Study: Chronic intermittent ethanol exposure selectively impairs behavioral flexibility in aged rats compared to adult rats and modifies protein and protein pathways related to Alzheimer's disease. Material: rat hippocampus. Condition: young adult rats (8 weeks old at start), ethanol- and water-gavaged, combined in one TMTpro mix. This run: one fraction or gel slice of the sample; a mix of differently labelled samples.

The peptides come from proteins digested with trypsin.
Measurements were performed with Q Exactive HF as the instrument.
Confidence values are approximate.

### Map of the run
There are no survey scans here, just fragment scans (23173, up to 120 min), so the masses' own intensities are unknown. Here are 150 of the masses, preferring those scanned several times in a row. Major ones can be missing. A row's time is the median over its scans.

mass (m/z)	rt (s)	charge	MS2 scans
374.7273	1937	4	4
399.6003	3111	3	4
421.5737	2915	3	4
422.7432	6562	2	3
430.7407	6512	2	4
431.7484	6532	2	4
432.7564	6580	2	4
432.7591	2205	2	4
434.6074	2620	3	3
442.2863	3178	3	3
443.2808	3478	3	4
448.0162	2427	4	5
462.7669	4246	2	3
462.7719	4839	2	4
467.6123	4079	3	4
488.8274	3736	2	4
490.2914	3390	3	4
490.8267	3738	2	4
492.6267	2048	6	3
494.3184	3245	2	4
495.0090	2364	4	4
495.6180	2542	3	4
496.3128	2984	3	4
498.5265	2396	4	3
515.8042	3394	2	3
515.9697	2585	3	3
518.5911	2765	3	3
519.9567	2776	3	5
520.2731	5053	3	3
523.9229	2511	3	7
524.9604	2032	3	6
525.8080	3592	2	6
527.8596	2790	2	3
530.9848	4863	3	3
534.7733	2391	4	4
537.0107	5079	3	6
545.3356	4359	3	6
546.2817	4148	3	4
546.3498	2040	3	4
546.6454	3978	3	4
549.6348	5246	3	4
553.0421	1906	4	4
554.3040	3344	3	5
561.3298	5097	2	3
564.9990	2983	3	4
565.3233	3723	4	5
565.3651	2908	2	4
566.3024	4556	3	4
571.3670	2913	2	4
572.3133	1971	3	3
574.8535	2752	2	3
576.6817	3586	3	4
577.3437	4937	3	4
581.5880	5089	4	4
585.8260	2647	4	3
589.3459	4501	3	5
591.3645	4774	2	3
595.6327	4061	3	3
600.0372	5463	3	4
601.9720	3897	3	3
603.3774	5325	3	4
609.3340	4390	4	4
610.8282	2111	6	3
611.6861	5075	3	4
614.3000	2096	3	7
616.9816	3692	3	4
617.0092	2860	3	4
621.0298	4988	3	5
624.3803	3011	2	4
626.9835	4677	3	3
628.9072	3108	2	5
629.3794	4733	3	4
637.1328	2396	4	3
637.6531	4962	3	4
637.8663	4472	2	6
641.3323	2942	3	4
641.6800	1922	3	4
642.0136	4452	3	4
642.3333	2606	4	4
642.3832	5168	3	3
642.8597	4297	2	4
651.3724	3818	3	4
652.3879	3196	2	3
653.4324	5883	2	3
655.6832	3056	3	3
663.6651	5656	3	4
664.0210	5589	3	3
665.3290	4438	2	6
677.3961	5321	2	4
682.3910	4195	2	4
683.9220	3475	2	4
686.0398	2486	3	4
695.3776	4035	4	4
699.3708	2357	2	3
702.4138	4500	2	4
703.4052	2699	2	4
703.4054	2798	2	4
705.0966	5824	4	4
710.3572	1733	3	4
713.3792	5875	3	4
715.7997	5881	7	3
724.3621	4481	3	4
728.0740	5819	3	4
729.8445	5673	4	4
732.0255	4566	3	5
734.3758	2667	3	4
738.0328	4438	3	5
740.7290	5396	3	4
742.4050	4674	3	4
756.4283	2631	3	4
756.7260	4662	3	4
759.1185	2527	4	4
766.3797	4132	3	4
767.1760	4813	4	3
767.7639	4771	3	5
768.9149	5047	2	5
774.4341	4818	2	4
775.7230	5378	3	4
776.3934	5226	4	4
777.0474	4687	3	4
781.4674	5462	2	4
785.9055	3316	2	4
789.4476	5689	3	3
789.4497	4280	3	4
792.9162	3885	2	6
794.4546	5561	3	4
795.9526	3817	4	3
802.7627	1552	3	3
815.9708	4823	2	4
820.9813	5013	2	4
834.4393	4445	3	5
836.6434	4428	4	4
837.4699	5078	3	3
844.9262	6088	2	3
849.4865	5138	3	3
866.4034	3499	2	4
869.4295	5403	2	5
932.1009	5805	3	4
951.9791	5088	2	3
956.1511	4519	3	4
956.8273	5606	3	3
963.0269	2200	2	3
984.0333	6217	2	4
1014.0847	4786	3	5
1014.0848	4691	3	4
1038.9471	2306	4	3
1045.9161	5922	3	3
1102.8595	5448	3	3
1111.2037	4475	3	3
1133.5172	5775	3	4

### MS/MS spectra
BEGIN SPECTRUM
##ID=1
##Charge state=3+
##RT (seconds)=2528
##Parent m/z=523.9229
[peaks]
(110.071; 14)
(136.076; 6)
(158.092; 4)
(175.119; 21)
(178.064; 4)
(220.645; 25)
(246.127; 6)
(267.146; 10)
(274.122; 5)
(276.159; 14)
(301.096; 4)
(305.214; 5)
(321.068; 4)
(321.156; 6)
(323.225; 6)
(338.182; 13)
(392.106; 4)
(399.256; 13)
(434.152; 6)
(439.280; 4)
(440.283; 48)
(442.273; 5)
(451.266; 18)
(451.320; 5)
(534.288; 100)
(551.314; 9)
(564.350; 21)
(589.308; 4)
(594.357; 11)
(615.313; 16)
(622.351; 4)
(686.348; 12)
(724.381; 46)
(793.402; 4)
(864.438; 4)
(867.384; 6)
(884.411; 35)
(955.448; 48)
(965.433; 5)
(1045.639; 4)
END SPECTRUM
Putative peptide: (+304.21)-YM(+15.99)AC(+57.02)C(+57.02)LLYR [high]
From: Tubulin alpha-1A chain (Tuba1a, P68370) (or a close relative)
Fragment assignments: [(440.283, "a1"), (955.448, "y7"), (724.381, "y5"), (884.411, "y6"), (564.350, "y4"), (175.119, "y1"), (451.266, "y3"), (615.313, "b2"), (338.182, "y2"), (686.348, "b3"), (551.314, "b2-CH4SO"), (136.076, "imm. Y"), (321.156, "y2-NH3"), (867.384, "y6-NH3"), (434.152, "int. C(+57.02)C(+57.02)L"), (246.127, "int. C(+57.02)L-CO"), (305.214, "cleaved tag"), (274.122, "int. C(+57.02)L"), (321.068, "int. C(+57.02)C(+57.02)"), (392.106, "int. AC(+57.02)C(+57.02)"), (622.351, "b3-CH4SO"), (158.092, "y1-NH3")]

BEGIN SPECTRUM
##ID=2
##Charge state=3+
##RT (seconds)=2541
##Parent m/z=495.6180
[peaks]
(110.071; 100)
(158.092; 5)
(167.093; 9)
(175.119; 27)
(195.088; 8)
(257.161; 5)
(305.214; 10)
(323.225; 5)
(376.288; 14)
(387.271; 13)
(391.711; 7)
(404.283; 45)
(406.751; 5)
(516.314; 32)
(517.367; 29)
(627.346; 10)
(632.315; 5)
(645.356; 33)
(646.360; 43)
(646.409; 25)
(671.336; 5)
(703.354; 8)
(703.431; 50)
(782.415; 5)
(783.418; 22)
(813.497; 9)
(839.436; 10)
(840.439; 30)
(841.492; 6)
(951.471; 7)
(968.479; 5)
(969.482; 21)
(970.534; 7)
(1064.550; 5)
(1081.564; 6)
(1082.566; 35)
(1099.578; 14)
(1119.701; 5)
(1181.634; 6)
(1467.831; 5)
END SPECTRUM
Putative peptide: (+304.21)-VLEGHEELVR [high]
From: Beta-transducin repeat containing E3 ubiquitin protein ligase (Btrc, A0A8I6G2R1)
Fragment assignments: [(110.071, "imm. H"), (703.431, "b4"), (404.283, "b1"), (645.356, "y5"), (516.314, "y4"), (517.367, "b2"), (175.119, "y1"), (646.409, "b3"), (376.288, "a1"), (387.271, "y3"), (839.436, "y7"), (627.346, "y5-H2O"), (305.214, "cleaved tag"), (167.093, "int. GH-CO"), (195.088, "int. GH"), (391.711, "y6²⁺"), (1081.564, "y9"), (968.479, "y8"), (257.161, "y2-NH3"), (158.092, "y1-NH3"), (782.415, "y6")]

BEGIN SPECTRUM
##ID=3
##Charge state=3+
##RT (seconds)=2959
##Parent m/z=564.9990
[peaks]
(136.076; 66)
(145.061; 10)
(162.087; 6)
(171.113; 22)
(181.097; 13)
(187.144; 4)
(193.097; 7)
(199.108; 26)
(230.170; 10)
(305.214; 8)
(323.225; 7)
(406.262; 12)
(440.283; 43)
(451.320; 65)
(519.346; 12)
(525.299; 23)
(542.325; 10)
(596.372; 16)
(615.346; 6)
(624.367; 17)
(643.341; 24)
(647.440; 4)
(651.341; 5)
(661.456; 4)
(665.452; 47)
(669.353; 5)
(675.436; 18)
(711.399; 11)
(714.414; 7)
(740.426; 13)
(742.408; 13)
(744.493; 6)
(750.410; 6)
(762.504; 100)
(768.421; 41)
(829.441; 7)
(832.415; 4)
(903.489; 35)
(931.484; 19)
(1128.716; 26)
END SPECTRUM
Putative peptide: (+304.21)-YGVSGYPTLK(+304.21) [high]
From: Protein disulfide-isomerase A3 (Pdia3, P11598)
Fragment assignments: [(762.504, "y4"), (136.076, "imm. Y"), (451.320, "y1"), (665.452, "y3"), (440.283, "a1"), (768.421, "b5"), (903.489, "a6"), (199.108, "int. PT"), (525.299, "b2"), (171.113, "int. PT-CO"), (931.484, "b6"), (624.367, "b3"), (596.372, "a3"), (740.426, "a5"), (181.097, "int. PT-H2O"), (711.399, "b4"), (145.061, "int. SG"), (305.214, "cleaved tag"), (744.493, "y4-H2O"), (750.410, "b5-H2O"), (647.440, "y3-H2O")]

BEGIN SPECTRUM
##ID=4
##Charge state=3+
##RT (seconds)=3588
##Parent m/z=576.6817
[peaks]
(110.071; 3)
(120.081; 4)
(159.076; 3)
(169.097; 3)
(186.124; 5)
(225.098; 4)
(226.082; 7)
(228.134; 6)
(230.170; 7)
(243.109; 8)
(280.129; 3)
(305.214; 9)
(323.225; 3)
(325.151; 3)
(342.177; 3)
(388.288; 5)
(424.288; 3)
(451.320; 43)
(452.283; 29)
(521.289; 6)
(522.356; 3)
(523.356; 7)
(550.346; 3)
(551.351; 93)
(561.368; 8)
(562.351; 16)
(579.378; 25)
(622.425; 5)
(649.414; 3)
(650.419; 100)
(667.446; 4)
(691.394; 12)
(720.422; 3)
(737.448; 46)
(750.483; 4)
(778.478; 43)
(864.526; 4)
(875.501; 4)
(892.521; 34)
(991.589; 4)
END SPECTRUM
Putative peptide: (+304.21)-FVVQNVSAQK(+304.21) [high]
From: Heat shock protein 105 kDa (Hsph1, Q66HA8)
Fragment assignments: [(650.419, "b3"), (551.351, "b2"), (737.448, "y4"), (778.478, "b4"), (451.320, "y1"), (892.521, "b5"), (452.283, "b1"), (579.378, "y2"), (562.351, "y2-NH3"), (305.214, "cleaved tag"), (561.368, "y2-H2O"), (243.109, "int. QN"), (523.356, "a2"), (228.134, "int. VQ"), (622.425, "a3"), (864.526, "a5"), (991.589, "b6"), (750.483, "a4"), (875.501, "b5-NH3"), (120.081, "imm. F"), (720.422, "y4-NH3"), (424.288, "a1"), (342.177, "int. VQN"), (159.076, "int. SA")]

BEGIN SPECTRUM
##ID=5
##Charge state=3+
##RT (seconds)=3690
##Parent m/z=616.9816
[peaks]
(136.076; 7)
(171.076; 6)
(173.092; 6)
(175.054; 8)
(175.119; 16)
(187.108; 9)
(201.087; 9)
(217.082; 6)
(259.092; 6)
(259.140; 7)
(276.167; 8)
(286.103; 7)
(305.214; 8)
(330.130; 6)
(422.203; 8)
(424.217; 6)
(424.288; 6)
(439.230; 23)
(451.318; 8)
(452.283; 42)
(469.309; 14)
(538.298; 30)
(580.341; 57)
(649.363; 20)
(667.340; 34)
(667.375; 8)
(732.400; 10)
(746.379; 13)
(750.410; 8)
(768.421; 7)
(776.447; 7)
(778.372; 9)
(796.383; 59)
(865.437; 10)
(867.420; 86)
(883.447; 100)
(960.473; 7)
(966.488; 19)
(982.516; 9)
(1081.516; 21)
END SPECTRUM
Putative peptide: (+304.21)-FQSTDVAEEVYTR [high]
From: Guanine deaminase (Gda, Q9WTT6)
Fragment assignments: [(883.447, "b5"), (867.420, "y7"), (796.383, "y6"), (580.341, "b2"), (452.283, "b1"), (667.340, "y5"), (538.298, "y4"), (439.230, "y3"), (1081.516, "y9"), (649.363, "b3-H2O"), (966.488, "y8"), (175.119, "y1"), (865.437, "b5-H2O"), (201.087, "int. AE"), (982.516, "b6"), (778.372, "y6-H2O"), (276.167, "y2"), (750.410, "b4-H2O"), (305.214, "cleaved tag"), (667.375, "b3"), (422.203, "y3-NH3"), (259.140, "y2-NH3"), (768.421, "b4"), (136.076, "imm. Y"), (330.130, "int. AEE"), (424.288, "a1"), (173.092, "int. AE-CO"), (259.092, "int. EE"), (217.082, "int. TD")]

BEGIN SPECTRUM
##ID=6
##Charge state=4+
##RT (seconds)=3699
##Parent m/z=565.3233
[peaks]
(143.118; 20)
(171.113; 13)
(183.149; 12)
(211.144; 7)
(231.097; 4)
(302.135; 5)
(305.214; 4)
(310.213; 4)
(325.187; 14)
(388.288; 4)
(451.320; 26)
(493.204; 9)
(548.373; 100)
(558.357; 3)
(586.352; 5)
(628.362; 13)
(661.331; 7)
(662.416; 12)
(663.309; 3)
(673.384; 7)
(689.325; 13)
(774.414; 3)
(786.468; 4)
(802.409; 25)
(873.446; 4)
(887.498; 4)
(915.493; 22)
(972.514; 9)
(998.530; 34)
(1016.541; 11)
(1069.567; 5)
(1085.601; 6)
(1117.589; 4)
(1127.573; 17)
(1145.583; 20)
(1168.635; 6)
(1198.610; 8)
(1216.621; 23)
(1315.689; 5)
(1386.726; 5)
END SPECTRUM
Putative peptide: VAPEEHPVLLTEAPLNPK(+304.21) [high]
From: Actin, cytoplasmic 2 (Actg1, P63259) (or a close relative)
Fragment assignments: [(548.373, "y2"), (451.320, "y1"), (143.118, "a2"), (325.187, "int. PLN"), (689.325, "int. PEEHPV"), (171.113, "b2"), (183.149, "int. PL-CO"), (662.416, "y3"), (493.204, "int. PEEH"), (972.514, "b9"), (211.144, "int. PL"), (1168.635, "b11-H2O"), (1085.601, "b10"), (1386.726, "b13"), (302.135, "int. TEA"), (1315.689, "b12"), (231.097, "int. TE"), (305.214, "cleaved tag"), (310.213, "int. PVL"), (663.309, "b6")]

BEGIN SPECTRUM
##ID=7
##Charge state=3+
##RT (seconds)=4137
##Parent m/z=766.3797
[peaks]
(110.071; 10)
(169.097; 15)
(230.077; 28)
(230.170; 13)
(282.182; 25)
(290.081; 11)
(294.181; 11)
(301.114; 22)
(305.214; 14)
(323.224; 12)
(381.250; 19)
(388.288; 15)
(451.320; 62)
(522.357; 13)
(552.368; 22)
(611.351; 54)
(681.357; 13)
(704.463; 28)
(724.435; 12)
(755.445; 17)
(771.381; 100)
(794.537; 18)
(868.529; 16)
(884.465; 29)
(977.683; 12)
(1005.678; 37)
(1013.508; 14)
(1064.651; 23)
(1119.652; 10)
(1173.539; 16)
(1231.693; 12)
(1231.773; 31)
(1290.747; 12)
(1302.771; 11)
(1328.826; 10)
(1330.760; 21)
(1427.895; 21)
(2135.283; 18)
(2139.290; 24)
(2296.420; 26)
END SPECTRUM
Putative peptide: NDAPALVITTQC(+57.02)EIC(+57.02)C(+57.02)K(+304.21) [high]
From: Vacuolar protein sorting 13 homolog A (Vps13a, A0A8I5ZVN0)
Fragment assignments: [(771.381, "y3"), (451.320, "y1"), (611.351, "y2"), (884.465, "y4"), (230.077, "b2"), (282.182, "int. PAL"), (301.114, "b3"), (381.250, "int. PALV"), (1173.539, "y6"), (305.214, "cleaved tag"), (1013.508, "y5"), (681.357, "b7")]

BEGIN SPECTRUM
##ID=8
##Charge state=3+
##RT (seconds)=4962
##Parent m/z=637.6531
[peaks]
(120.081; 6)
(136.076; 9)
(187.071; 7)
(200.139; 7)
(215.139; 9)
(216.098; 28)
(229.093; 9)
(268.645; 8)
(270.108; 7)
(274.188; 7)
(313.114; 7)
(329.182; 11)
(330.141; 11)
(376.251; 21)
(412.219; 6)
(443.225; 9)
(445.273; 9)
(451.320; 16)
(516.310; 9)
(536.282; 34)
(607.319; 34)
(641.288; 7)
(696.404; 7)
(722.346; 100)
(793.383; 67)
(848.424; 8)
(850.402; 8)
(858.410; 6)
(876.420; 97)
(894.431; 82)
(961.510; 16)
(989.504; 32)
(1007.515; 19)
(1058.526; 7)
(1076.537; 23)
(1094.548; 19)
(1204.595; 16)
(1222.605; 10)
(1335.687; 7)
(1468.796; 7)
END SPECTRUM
Putative peptide: (+304.21)-AC(+57.02)ADATLSQITNNID [high]
From: Guanine nucleotide-binding protein G(I)/G(S)/G(T) subunit beta-1 (Gnb1, P54311)
Fragment assignments: [(722.346, "b4"), (876.420, "b6-H2O"), (894.431, "b6"), (793.383, "b5"), (607.319, "b3"), (536.282, "b2"), (989.504, "b7-H2O"), (216.098, "int. SQ"), (1076.537, "b8-H2O"), (376.251, "b1"), (1094.548, "b8"), (1007.515, "b7"), (1204.595, "b9-H2O"), (330.141, "int. TNN"), (329.182, "int. LSQ"), (1222.605, "b9"), (443.225, "int. ITNN"), (229.093, "int. NN"), (215.139, "int. TL"), (1335.687, "b10"), (187.071, "int. AD")]

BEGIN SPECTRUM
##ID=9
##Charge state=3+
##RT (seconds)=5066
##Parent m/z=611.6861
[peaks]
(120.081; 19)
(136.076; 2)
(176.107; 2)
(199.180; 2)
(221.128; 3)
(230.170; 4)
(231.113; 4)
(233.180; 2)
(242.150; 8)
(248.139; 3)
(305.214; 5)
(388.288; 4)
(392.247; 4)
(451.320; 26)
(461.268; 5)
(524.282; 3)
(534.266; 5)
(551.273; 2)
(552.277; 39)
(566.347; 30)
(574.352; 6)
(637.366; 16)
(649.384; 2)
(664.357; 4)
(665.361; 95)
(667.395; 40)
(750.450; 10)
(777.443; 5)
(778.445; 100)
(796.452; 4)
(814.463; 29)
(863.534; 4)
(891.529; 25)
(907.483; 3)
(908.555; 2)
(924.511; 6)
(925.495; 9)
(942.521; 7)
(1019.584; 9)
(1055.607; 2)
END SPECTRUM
Putative peptide: (+304.21)-SC(+57.02)LLLQFTDK(+304.21) [high]
From: Ras-related protein Rab-2A (Rab2a, P05712)
Fragment assignments: [(778.445, "b4"), (665.361, "b3"), (667.395, "y3"), (552.277, "b2"), (566.347, "y2"), (814.463, "y4"), (451.320, "y1"), (891.529, "b5"), (120.081, "imm. F"), (637.366, "a3"), (750.450, "a4"), (1019.584, "b6"), (925.495, "y5-NH3"), (242.150, "int. LQ"), (942.521, "y5"), (924.511, "y5-H2O"), (534.266, "b2-H2O"), (305.214, "cleaved tag"), (392.247, "b1"), (796.452, "y4-H2O"), (863.534, "a5"), (524.282, "a2"), (649.384, "y3-H2O"), (1055.607, "y6")]

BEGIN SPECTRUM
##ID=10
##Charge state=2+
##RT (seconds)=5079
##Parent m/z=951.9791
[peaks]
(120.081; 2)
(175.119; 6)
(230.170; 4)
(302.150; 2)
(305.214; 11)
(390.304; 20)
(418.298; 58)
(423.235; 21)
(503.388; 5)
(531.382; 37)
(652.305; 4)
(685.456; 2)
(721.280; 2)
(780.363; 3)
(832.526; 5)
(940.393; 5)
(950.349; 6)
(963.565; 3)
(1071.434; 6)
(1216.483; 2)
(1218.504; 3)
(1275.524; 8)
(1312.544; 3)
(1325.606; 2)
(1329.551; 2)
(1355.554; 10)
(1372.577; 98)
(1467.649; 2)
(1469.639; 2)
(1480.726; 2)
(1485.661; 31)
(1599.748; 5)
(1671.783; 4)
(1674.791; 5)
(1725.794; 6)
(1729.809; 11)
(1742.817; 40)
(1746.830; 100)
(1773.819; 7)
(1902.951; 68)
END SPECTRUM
Putative peptide: (+304.21)-IIPGFMC(+57.02)QGGDFTR [high]
From: Peptidyl-prolyl cis-trans isomerase A (Ppia, P10111)
Fragment assignments: [(1372.577, "y12"), (1902.951, "precursor"), (418.298, "b1"), (531.382, "b2"), (1485.661, "y13"), (423.235, "y3"), (390.304, "a1"), (305.214, "cleaved tag"), (1355.554, "y12-NH3"), (1275.524, "y11"), (175.119, "y1"), (1071.434, "y9"), (832.526, "b5"), (503.388, "a2"), (940.393, "y8"), (652.305, "y6"), (1218.504, "y10"), (963.565, "b6"), (780.363, "y7"), (120.081, "imm. F"), (721.280, "int. PGFMC(+57.02)Q"), (685.456, "b4"), (302.150, "int. PGF"), (1480.726, "b11"), (1467.649, "y13-H2O")]

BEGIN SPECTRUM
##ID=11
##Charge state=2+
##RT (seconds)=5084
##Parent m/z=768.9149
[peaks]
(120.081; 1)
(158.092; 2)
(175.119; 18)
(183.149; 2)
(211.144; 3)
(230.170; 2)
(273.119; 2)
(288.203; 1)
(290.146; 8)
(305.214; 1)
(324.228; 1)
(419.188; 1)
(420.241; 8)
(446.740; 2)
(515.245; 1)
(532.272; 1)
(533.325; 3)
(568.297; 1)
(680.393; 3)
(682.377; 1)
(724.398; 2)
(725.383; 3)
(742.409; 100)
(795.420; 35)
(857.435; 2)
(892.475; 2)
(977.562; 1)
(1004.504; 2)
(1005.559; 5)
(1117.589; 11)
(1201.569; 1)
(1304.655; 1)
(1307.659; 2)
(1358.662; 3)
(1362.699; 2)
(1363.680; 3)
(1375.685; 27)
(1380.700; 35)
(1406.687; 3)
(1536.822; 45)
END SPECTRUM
Putative peptide: (+304.21)-DLFDPIIEDR [high]
From: Creatine kinase B-type (Ckb, P07335)
Fragment assignments: [(742.409, "y6"), (1536.822, "precursor"), (795.420, "b4"), (175.119, "y1"), (1117.589, "y9"), (290.146, "y2"), (420.241, "b1"), (1005.559, "b6"), (725.383, "y6-NH3"), (680.393, "b3"), (533.325, "b2"), (211.144, "int. PI"), (183.149, "int. PI-CO"), (1362.699, "b9"), (892.475, "b5"), (158.092, "y1-NH3"), (273.119, "y2-NH3"), (1004.504, "y8"), (857.435, "y7"), (724.398, "y6-H2O"), (305.214, "cleaved tag"), (419.188, "y3"), (515.245, "y4-NH3"), (568.297, "int. PIIED"), (120.081, "imm. F"), (532.272, "y4"), (324.228, "int. PII"), (977.562, "a6")]

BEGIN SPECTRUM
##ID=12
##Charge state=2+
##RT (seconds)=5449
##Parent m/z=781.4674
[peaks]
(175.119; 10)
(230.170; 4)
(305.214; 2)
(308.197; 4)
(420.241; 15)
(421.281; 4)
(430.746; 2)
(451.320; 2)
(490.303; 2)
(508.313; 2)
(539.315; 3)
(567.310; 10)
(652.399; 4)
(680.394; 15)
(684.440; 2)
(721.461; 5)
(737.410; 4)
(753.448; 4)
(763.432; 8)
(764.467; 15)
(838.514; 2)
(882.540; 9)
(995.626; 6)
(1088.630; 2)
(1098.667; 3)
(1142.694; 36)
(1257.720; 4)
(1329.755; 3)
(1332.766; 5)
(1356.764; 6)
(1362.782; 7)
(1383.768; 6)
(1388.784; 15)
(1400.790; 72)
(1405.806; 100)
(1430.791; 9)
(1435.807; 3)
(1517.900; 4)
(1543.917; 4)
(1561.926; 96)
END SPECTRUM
Putative peptide: (+304.21)-DFLTPPLLSVR [high]
From: AP-2 complex subunit alpha (Ap2a1, D3ZUY8)
Fragment assignments: [(1561.926, "precursor"), (1142.694, "y10"), (764.467, "y7-NH3"), (420.241, "b1"), (680.394, "b3"), (567.310, "b2"), (175.119, "y1"), (882.540, "y8"), (763.432, "b4-H2O"), (995.626, "y9"), (652.399, "a3"), (421.281, "int. PPLL"), (308.197, "int. PPL"), (539.315, "a2"), (508.313, "int. PPLLS"), (1088.630, "b7"), (684.440, "y6"), (305.214, "cleaved tag")]

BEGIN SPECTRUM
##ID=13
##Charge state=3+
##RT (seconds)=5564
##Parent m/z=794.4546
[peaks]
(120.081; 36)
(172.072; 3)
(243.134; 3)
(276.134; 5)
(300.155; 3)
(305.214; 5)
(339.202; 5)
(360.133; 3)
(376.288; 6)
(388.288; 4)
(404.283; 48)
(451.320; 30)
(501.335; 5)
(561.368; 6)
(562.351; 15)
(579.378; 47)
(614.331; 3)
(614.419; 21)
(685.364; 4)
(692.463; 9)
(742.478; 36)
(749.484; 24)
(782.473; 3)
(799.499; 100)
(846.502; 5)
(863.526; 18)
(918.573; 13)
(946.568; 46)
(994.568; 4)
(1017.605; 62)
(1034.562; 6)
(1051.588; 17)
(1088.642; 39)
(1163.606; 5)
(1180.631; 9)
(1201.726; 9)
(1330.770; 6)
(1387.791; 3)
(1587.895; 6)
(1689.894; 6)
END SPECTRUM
Putative peptide: (+304.21)-VPLQGFAALEGMNGIQK(+304.21) [high]
From: E3 ubiquitin-protein ligase HUWE1 (Huwe1, P51593)
Fragment assignments: [(799.499, "b5"), (1017.605, "b7"), (404.283, "b1"), (579.378, "y2"), (946.568, "b6"), (1088.642, "b8"), (120.081, "imm. F"), (742.478, "b4"), (451.320, "y1"), (749.484, "y4"), (614.419, "b3"), (863.526, "y5"), (1051.588, "y7"), (562.351, "y2-NH3"), (918.573, "a6"), (1201.726, "b9"), (692.463, "y3"), (1180.631, "y8"), (1034.562, "y7-NH3"), (1689.894, "b14"), (561.368, "y2-H2O"), (376.288, "a1"), (1330.770, "b10"), (305.214, "cleaved tag"), (846.502, "y5-NH3"), (1163.606, "y8-NH3"), (339.202, "int. PLQ"), (501.335, "b2"), (276.134, "int. GFA"), (994.568, "y6"), (300.155, "int. LEG"), (782.473, "b5-NH3"), (1387.791, "b11"), (360.133, "int. GMNG"), (243.134, "int. LE"), (614.331, "int. PLQGFA"), (172.072, "int. NG")]

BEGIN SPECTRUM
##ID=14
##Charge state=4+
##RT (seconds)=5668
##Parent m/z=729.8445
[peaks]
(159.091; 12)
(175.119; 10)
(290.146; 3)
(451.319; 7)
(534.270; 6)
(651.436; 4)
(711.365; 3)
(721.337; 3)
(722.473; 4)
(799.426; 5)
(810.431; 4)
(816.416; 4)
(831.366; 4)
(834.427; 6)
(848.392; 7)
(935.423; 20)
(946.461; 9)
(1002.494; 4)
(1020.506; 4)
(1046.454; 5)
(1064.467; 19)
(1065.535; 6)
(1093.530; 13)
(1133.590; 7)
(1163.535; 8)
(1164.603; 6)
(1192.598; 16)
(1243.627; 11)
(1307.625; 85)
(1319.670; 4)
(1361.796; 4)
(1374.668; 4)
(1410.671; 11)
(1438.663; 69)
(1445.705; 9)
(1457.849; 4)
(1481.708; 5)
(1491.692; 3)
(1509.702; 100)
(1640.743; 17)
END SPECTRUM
Putative peptide: (+304.21)-ELHDM(+15.99)FVDMAMLVESQGEMIDR [high]
From: Syntaxin-1B (Stx1b, P61265)
Fragment assignments: [(1509.702, "b10"), (1307.625, "b8"), (1438.663, "b9"), (935.423, "y8"), (1064.467, "y9"), (1640.743, "b11"), (1192.598, "b7"), (1093.530, "b6"), (1243.627, "b8-CH4SO"), (1410.671, "a9"), (175.119, "y1"), (1445.705, "b10-CH4SO"), (946.461, "b5"), (1163.535, "y10"), (848.392, "y7"), (534.270, "y4"), (1065.535, "a6"), (1164.603, "a7"), (1046.454, "y9-H2O"), (1481.708, "a10"), (799.426, "b4"), (1374.668, "b9-CH4SO"), (831.366, "y7-NH3"), (290.146, "y2"), (1491.692, "b10-H2O")]

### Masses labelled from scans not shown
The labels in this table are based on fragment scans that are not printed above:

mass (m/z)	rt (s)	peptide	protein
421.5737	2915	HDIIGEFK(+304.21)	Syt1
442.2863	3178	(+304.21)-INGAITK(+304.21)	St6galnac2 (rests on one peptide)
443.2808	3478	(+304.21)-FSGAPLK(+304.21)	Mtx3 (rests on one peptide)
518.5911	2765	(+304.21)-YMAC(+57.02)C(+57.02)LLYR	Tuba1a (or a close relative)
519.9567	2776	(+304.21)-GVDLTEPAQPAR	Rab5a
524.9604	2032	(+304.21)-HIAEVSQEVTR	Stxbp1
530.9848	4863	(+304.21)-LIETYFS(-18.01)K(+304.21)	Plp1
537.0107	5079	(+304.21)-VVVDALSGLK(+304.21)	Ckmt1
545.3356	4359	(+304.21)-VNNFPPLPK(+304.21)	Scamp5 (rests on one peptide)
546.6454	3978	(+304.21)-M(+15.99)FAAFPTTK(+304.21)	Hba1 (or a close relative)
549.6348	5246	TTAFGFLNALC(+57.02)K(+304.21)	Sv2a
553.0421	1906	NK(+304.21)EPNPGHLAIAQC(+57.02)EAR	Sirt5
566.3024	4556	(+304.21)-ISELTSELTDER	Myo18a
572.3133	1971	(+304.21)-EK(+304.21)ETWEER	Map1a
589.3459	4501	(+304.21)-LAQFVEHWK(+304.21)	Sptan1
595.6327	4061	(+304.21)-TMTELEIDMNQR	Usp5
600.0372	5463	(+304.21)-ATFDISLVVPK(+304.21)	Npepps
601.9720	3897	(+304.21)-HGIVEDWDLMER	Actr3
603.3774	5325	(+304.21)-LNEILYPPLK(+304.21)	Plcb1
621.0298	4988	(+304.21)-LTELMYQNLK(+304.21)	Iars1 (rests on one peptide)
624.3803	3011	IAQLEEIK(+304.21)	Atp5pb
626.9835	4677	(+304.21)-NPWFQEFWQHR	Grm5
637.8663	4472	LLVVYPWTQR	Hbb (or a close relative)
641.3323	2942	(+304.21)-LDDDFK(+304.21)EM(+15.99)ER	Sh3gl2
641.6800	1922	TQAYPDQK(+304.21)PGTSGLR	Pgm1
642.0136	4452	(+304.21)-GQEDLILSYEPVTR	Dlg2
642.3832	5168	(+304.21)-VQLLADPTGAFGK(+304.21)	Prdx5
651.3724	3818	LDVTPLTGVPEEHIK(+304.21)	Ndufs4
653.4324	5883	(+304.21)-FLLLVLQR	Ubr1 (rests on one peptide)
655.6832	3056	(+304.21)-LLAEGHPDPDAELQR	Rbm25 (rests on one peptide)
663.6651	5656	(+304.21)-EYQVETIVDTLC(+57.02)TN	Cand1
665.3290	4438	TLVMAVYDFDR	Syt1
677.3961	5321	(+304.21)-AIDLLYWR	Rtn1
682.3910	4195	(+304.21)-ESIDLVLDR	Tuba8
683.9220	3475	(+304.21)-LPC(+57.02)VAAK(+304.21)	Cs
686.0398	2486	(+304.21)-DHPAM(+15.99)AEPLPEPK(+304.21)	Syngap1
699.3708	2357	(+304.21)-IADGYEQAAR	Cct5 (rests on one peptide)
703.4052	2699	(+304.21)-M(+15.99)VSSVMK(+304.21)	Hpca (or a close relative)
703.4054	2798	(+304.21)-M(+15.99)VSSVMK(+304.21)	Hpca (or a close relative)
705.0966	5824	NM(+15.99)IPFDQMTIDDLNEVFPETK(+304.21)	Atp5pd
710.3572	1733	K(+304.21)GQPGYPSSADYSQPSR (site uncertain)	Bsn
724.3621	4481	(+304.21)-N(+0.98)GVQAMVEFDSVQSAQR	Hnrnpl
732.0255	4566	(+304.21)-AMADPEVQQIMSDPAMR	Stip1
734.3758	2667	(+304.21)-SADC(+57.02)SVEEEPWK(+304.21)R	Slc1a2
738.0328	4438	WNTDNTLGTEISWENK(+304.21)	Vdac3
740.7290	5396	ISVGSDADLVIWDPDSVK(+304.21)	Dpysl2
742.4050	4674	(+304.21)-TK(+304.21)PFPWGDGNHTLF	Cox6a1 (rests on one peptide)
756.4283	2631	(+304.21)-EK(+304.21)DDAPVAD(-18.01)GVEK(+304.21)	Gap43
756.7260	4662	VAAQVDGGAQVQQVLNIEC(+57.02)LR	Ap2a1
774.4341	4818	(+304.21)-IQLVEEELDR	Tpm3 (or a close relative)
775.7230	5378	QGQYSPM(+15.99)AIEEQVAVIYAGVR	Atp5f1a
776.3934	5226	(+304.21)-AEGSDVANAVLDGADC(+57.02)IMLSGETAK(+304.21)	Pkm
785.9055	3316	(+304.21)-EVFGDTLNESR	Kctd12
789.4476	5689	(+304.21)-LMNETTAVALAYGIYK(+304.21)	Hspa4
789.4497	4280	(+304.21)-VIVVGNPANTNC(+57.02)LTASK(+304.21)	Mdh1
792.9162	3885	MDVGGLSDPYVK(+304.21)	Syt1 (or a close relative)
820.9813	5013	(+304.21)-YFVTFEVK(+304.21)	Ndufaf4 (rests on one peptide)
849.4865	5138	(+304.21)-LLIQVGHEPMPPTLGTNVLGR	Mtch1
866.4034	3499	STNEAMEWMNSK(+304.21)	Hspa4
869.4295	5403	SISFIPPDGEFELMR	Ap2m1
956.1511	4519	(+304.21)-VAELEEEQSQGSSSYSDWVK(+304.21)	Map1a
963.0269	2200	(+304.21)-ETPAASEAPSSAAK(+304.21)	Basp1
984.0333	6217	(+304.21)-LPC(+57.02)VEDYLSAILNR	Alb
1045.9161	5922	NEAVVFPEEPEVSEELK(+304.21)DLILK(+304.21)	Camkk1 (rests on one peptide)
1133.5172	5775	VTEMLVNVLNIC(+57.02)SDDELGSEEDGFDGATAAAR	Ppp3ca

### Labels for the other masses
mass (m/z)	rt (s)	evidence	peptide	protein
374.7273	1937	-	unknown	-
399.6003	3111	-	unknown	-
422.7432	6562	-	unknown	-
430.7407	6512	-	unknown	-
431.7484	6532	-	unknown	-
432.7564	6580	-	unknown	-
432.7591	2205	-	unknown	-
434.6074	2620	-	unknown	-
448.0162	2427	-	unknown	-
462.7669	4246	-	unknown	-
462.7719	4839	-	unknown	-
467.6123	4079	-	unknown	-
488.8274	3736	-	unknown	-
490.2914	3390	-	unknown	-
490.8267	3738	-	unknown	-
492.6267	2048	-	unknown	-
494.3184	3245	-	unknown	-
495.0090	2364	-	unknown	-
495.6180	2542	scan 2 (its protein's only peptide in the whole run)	(+304.21)-VLEGHEELVR	Btrc (rests on one peptide)
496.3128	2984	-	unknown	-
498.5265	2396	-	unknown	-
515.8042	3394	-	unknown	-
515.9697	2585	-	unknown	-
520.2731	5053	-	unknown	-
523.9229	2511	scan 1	(+304.21)-YM(+15.99)AC(+57.02)C(+57.02)LLYR	Tuba1a (or a close relative)
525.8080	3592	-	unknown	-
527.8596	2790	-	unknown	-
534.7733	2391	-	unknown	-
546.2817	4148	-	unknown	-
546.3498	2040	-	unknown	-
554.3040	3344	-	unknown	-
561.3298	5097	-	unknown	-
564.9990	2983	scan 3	(+304.21)-YGVSGYPTLK(+304.21)	Pdia3
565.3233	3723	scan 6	VAPEEHPVLLTEAPLNPK(+304.21)	Actg1 (or a close relative)
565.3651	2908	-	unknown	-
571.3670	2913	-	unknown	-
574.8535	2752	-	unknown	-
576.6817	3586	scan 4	(+304.21)-FVVQNVSAQK(+304.21)	Hsph1
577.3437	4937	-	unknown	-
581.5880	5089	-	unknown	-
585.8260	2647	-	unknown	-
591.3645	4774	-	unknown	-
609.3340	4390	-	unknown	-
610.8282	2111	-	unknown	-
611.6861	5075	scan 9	(+304.21)-SC(+57.02)LLLQFTDK(+304.21)	Rab2a
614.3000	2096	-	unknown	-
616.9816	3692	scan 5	(+304.21)-FQSTDVAEEVYTR	Gda
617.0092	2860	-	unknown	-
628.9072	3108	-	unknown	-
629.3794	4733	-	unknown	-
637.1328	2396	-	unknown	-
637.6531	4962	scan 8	(+304.21)-AC(+57.02)ADATLSQITNNID	Gnb1
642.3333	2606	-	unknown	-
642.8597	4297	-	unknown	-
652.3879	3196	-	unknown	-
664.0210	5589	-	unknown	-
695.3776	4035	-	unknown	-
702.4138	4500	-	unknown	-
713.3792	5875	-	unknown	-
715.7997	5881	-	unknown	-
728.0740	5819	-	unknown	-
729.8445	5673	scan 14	(+304.21)-ELHDM(+15.99)FVDMAMLVESQGEMIDR	Stx1b
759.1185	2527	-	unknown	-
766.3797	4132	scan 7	NDAPALVITTQC(+57.02)EIC(+57.02)C(+57.02)K(+304.21)	Vps13a
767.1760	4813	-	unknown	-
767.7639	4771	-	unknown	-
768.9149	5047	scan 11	(+304.21)-DLFDPIIEDR	Ckb
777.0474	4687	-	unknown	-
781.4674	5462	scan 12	(+304.21)-DFLTPPLLSVR	Ap2a1
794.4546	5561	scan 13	(+304.21)-VPLQGFAALEGMNGIQK(+304.21)	Huwe1
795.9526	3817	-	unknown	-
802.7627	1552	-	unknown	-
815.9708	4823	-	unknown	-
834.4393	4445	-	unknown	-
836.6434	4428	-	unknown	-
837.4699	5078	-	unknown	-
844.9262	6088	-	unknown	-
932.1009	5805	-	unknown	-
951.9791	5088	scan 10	(+304.21)-IIPGFMC(+57.02)QGGDFTR	Ppia
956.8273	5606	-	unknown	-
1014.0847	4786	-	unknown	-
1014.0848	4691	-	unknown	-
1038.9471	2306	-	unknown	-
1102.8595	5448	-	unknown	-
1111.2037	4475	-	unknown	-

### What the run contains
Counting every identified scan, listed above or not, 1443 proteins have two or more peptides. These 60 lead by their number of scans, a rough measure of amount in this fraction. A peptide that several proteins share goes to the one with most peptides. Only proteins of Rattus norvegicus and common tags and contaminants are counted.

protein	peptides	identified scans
Tubulin beta-2B chain (Tubb2b, Q3KRE8) (or a close relative)	28	82
Tubulin alpha-1A chain (Tuba1a, P68370) (or a close relative)	20	71
Spectrin alpha chain, non-erythrocytic 1 (Sptan1, P16086)	32	55
Microtubule-associated protein 1A (Map1a, P34926)	30	45
Microtubule-associated protein 2 (Map2, P15146)	27	44
Peptidyl-prolyl cis-trans isomerase A (Ppia, P10111)	7	44
ATP synthase F(1) complex catalytic subunit beta, mitochondrial (Atp5f1b, P10719)	11	39
ADP/ATP translocase 2 (Slc25a5, Q09073)	8	39
Actin, cytoplasmic 2 (Actg1, P63259)	21	37
Excitatory amino acid transporter 2 (Slc1a2, P31596)	12	36
Cytoplasmic dynein 1 heavy chain 1 (Dync1h1, P38650)	26	34
Synapsin-2 (Syn2, Q63537)	13	34
Neuron-specific calcium-binding protein hippocalcin (Hpca, P84076)	11	34
Myelin proteolipid protein (Plp1, P60203)	11	33
Glyceraldehyde-3-phosphate dehydrogenase (Gapdh, P04797)	12	32
Spectrin beta chain (Sptbn1, A6JQC5)	18	27
Dynamin-1 (Dnm1, P21575)	14	27
Clathrin heavy chain 1 (Cltc, P11442)	18	26
Sodium/potassium-transporting ATPase subunit alpha-3 (Atp1a3, P06687)	15	25
ATP synthase F(1) complex subunit alpha, mitochondrial (Atp5f1a, P15999)	10	24
Ankyrin 2 (Ank2, A0A0G2KAS9)	18	23
Thy-1 membrane glycoprotein (Thy1, P01830)	3	23
Plectin (Plec, P30427)	18	22
Spectrin beta chain, non-erythrocytic 2 (Sptbn2, Q9QWN8)	15	22
V-type proton ATPase catalytic subunit A (Atp6v1a, A0A1W2Q641)	12	22
Sarcoplasmic/endoplasmic reticulum calcium ATPase 2 (Atp2a2, P11507)	9	22
Fructose-bisphosphate aldolase A (Aldoa, P05065)	10	21
Pyruvate kinase PKM (Pkm, P11980)	10	21
Microtubule-associated protein 1B (Map1b, P15205)	14	20
60 kDa heat shock protein, mitochondrial (Hspd1, P63039)	6	20
14-3-3 protein zeta/delta (Ywhaz, P63102)	5	20
Heat shock cognate 71 kDa protein (Hspa8, P63018)	13	19
Alpha-enolase (Eno1, P04764)	11	19
Glycogen phosphorylase, brain form (Pygb, P53534)	10	19
Non-selective voltage-gated ion channel VDAC3 (Vdac3, Q9R1Z0)	7	19
Calcium/calmodulin-dependent protein kinase type II subunit alpha (Camk2a, P11275)	3	19
Guanine nucleotide-binding protein G(o) subunit alpha (Gnao1, P59215)	11	18
Syntaxin-binding protein 1 (Stxbp1, P61765)	10	18
Dihydropyrimidinase-related protein 1 (Crmp1, Q62950)	9	18
Cofilin-1 (Cfl1, P45592)	9	18
14-3-3 protein epsilon (Ywhae, P62260)	7	18
14-3-3 protein gamma (Ywhag, P61983)	6	18
Protein piccolo (Pclo, Q9JKS6)	14	17
Rab GDP dissociation inhibitor alpha (Gdi1, P50398)	12	17
AP-2 complex subunit beta (Ap2b1, P62944)	12	17
Heat shock protein HSP 90-alpha (Hsp90aa1, P82995)	11	17
Calmodulin-1 (Calm1, P0DP29)	9	17
Protein phosphatase 3 catalytic subunit alpha (Ppp3ca, P63329)	8	17
Myelin basic protein (Mbp, P02688)	8	17
Dihydropyrimidinase-related protein 2 (Dpysl2, P47942)	7	17
Succinate dehydrogenase [ubiquinone] flavoprotein subunit, mitochondrial (Sdha, Q920L2)	6	17
Hexokinase-1 (Hk1, P05708)	6	17
Ryanodine receptor 2 (Ryr2, B0LPN4)	12	16
MICOS complex subunit Mic60 (Immt, Q3KR86)	11	16
Malate dehydrogenase, mitochondrial (Mdh2, P04636)	11	16
Microtubule-associated protein 6 (Map6, Q63560)	11	16
Glucose-6-phosphate isomerase (Gpi, Q6P6V0)	8	16
Actin-related protein 3 (Actr3, Q4V7C7)	6	16
Synaptotagmin-1 (Syt1, P21707)	5	16
Neurochondrin (Ncdn, O35095)	9	15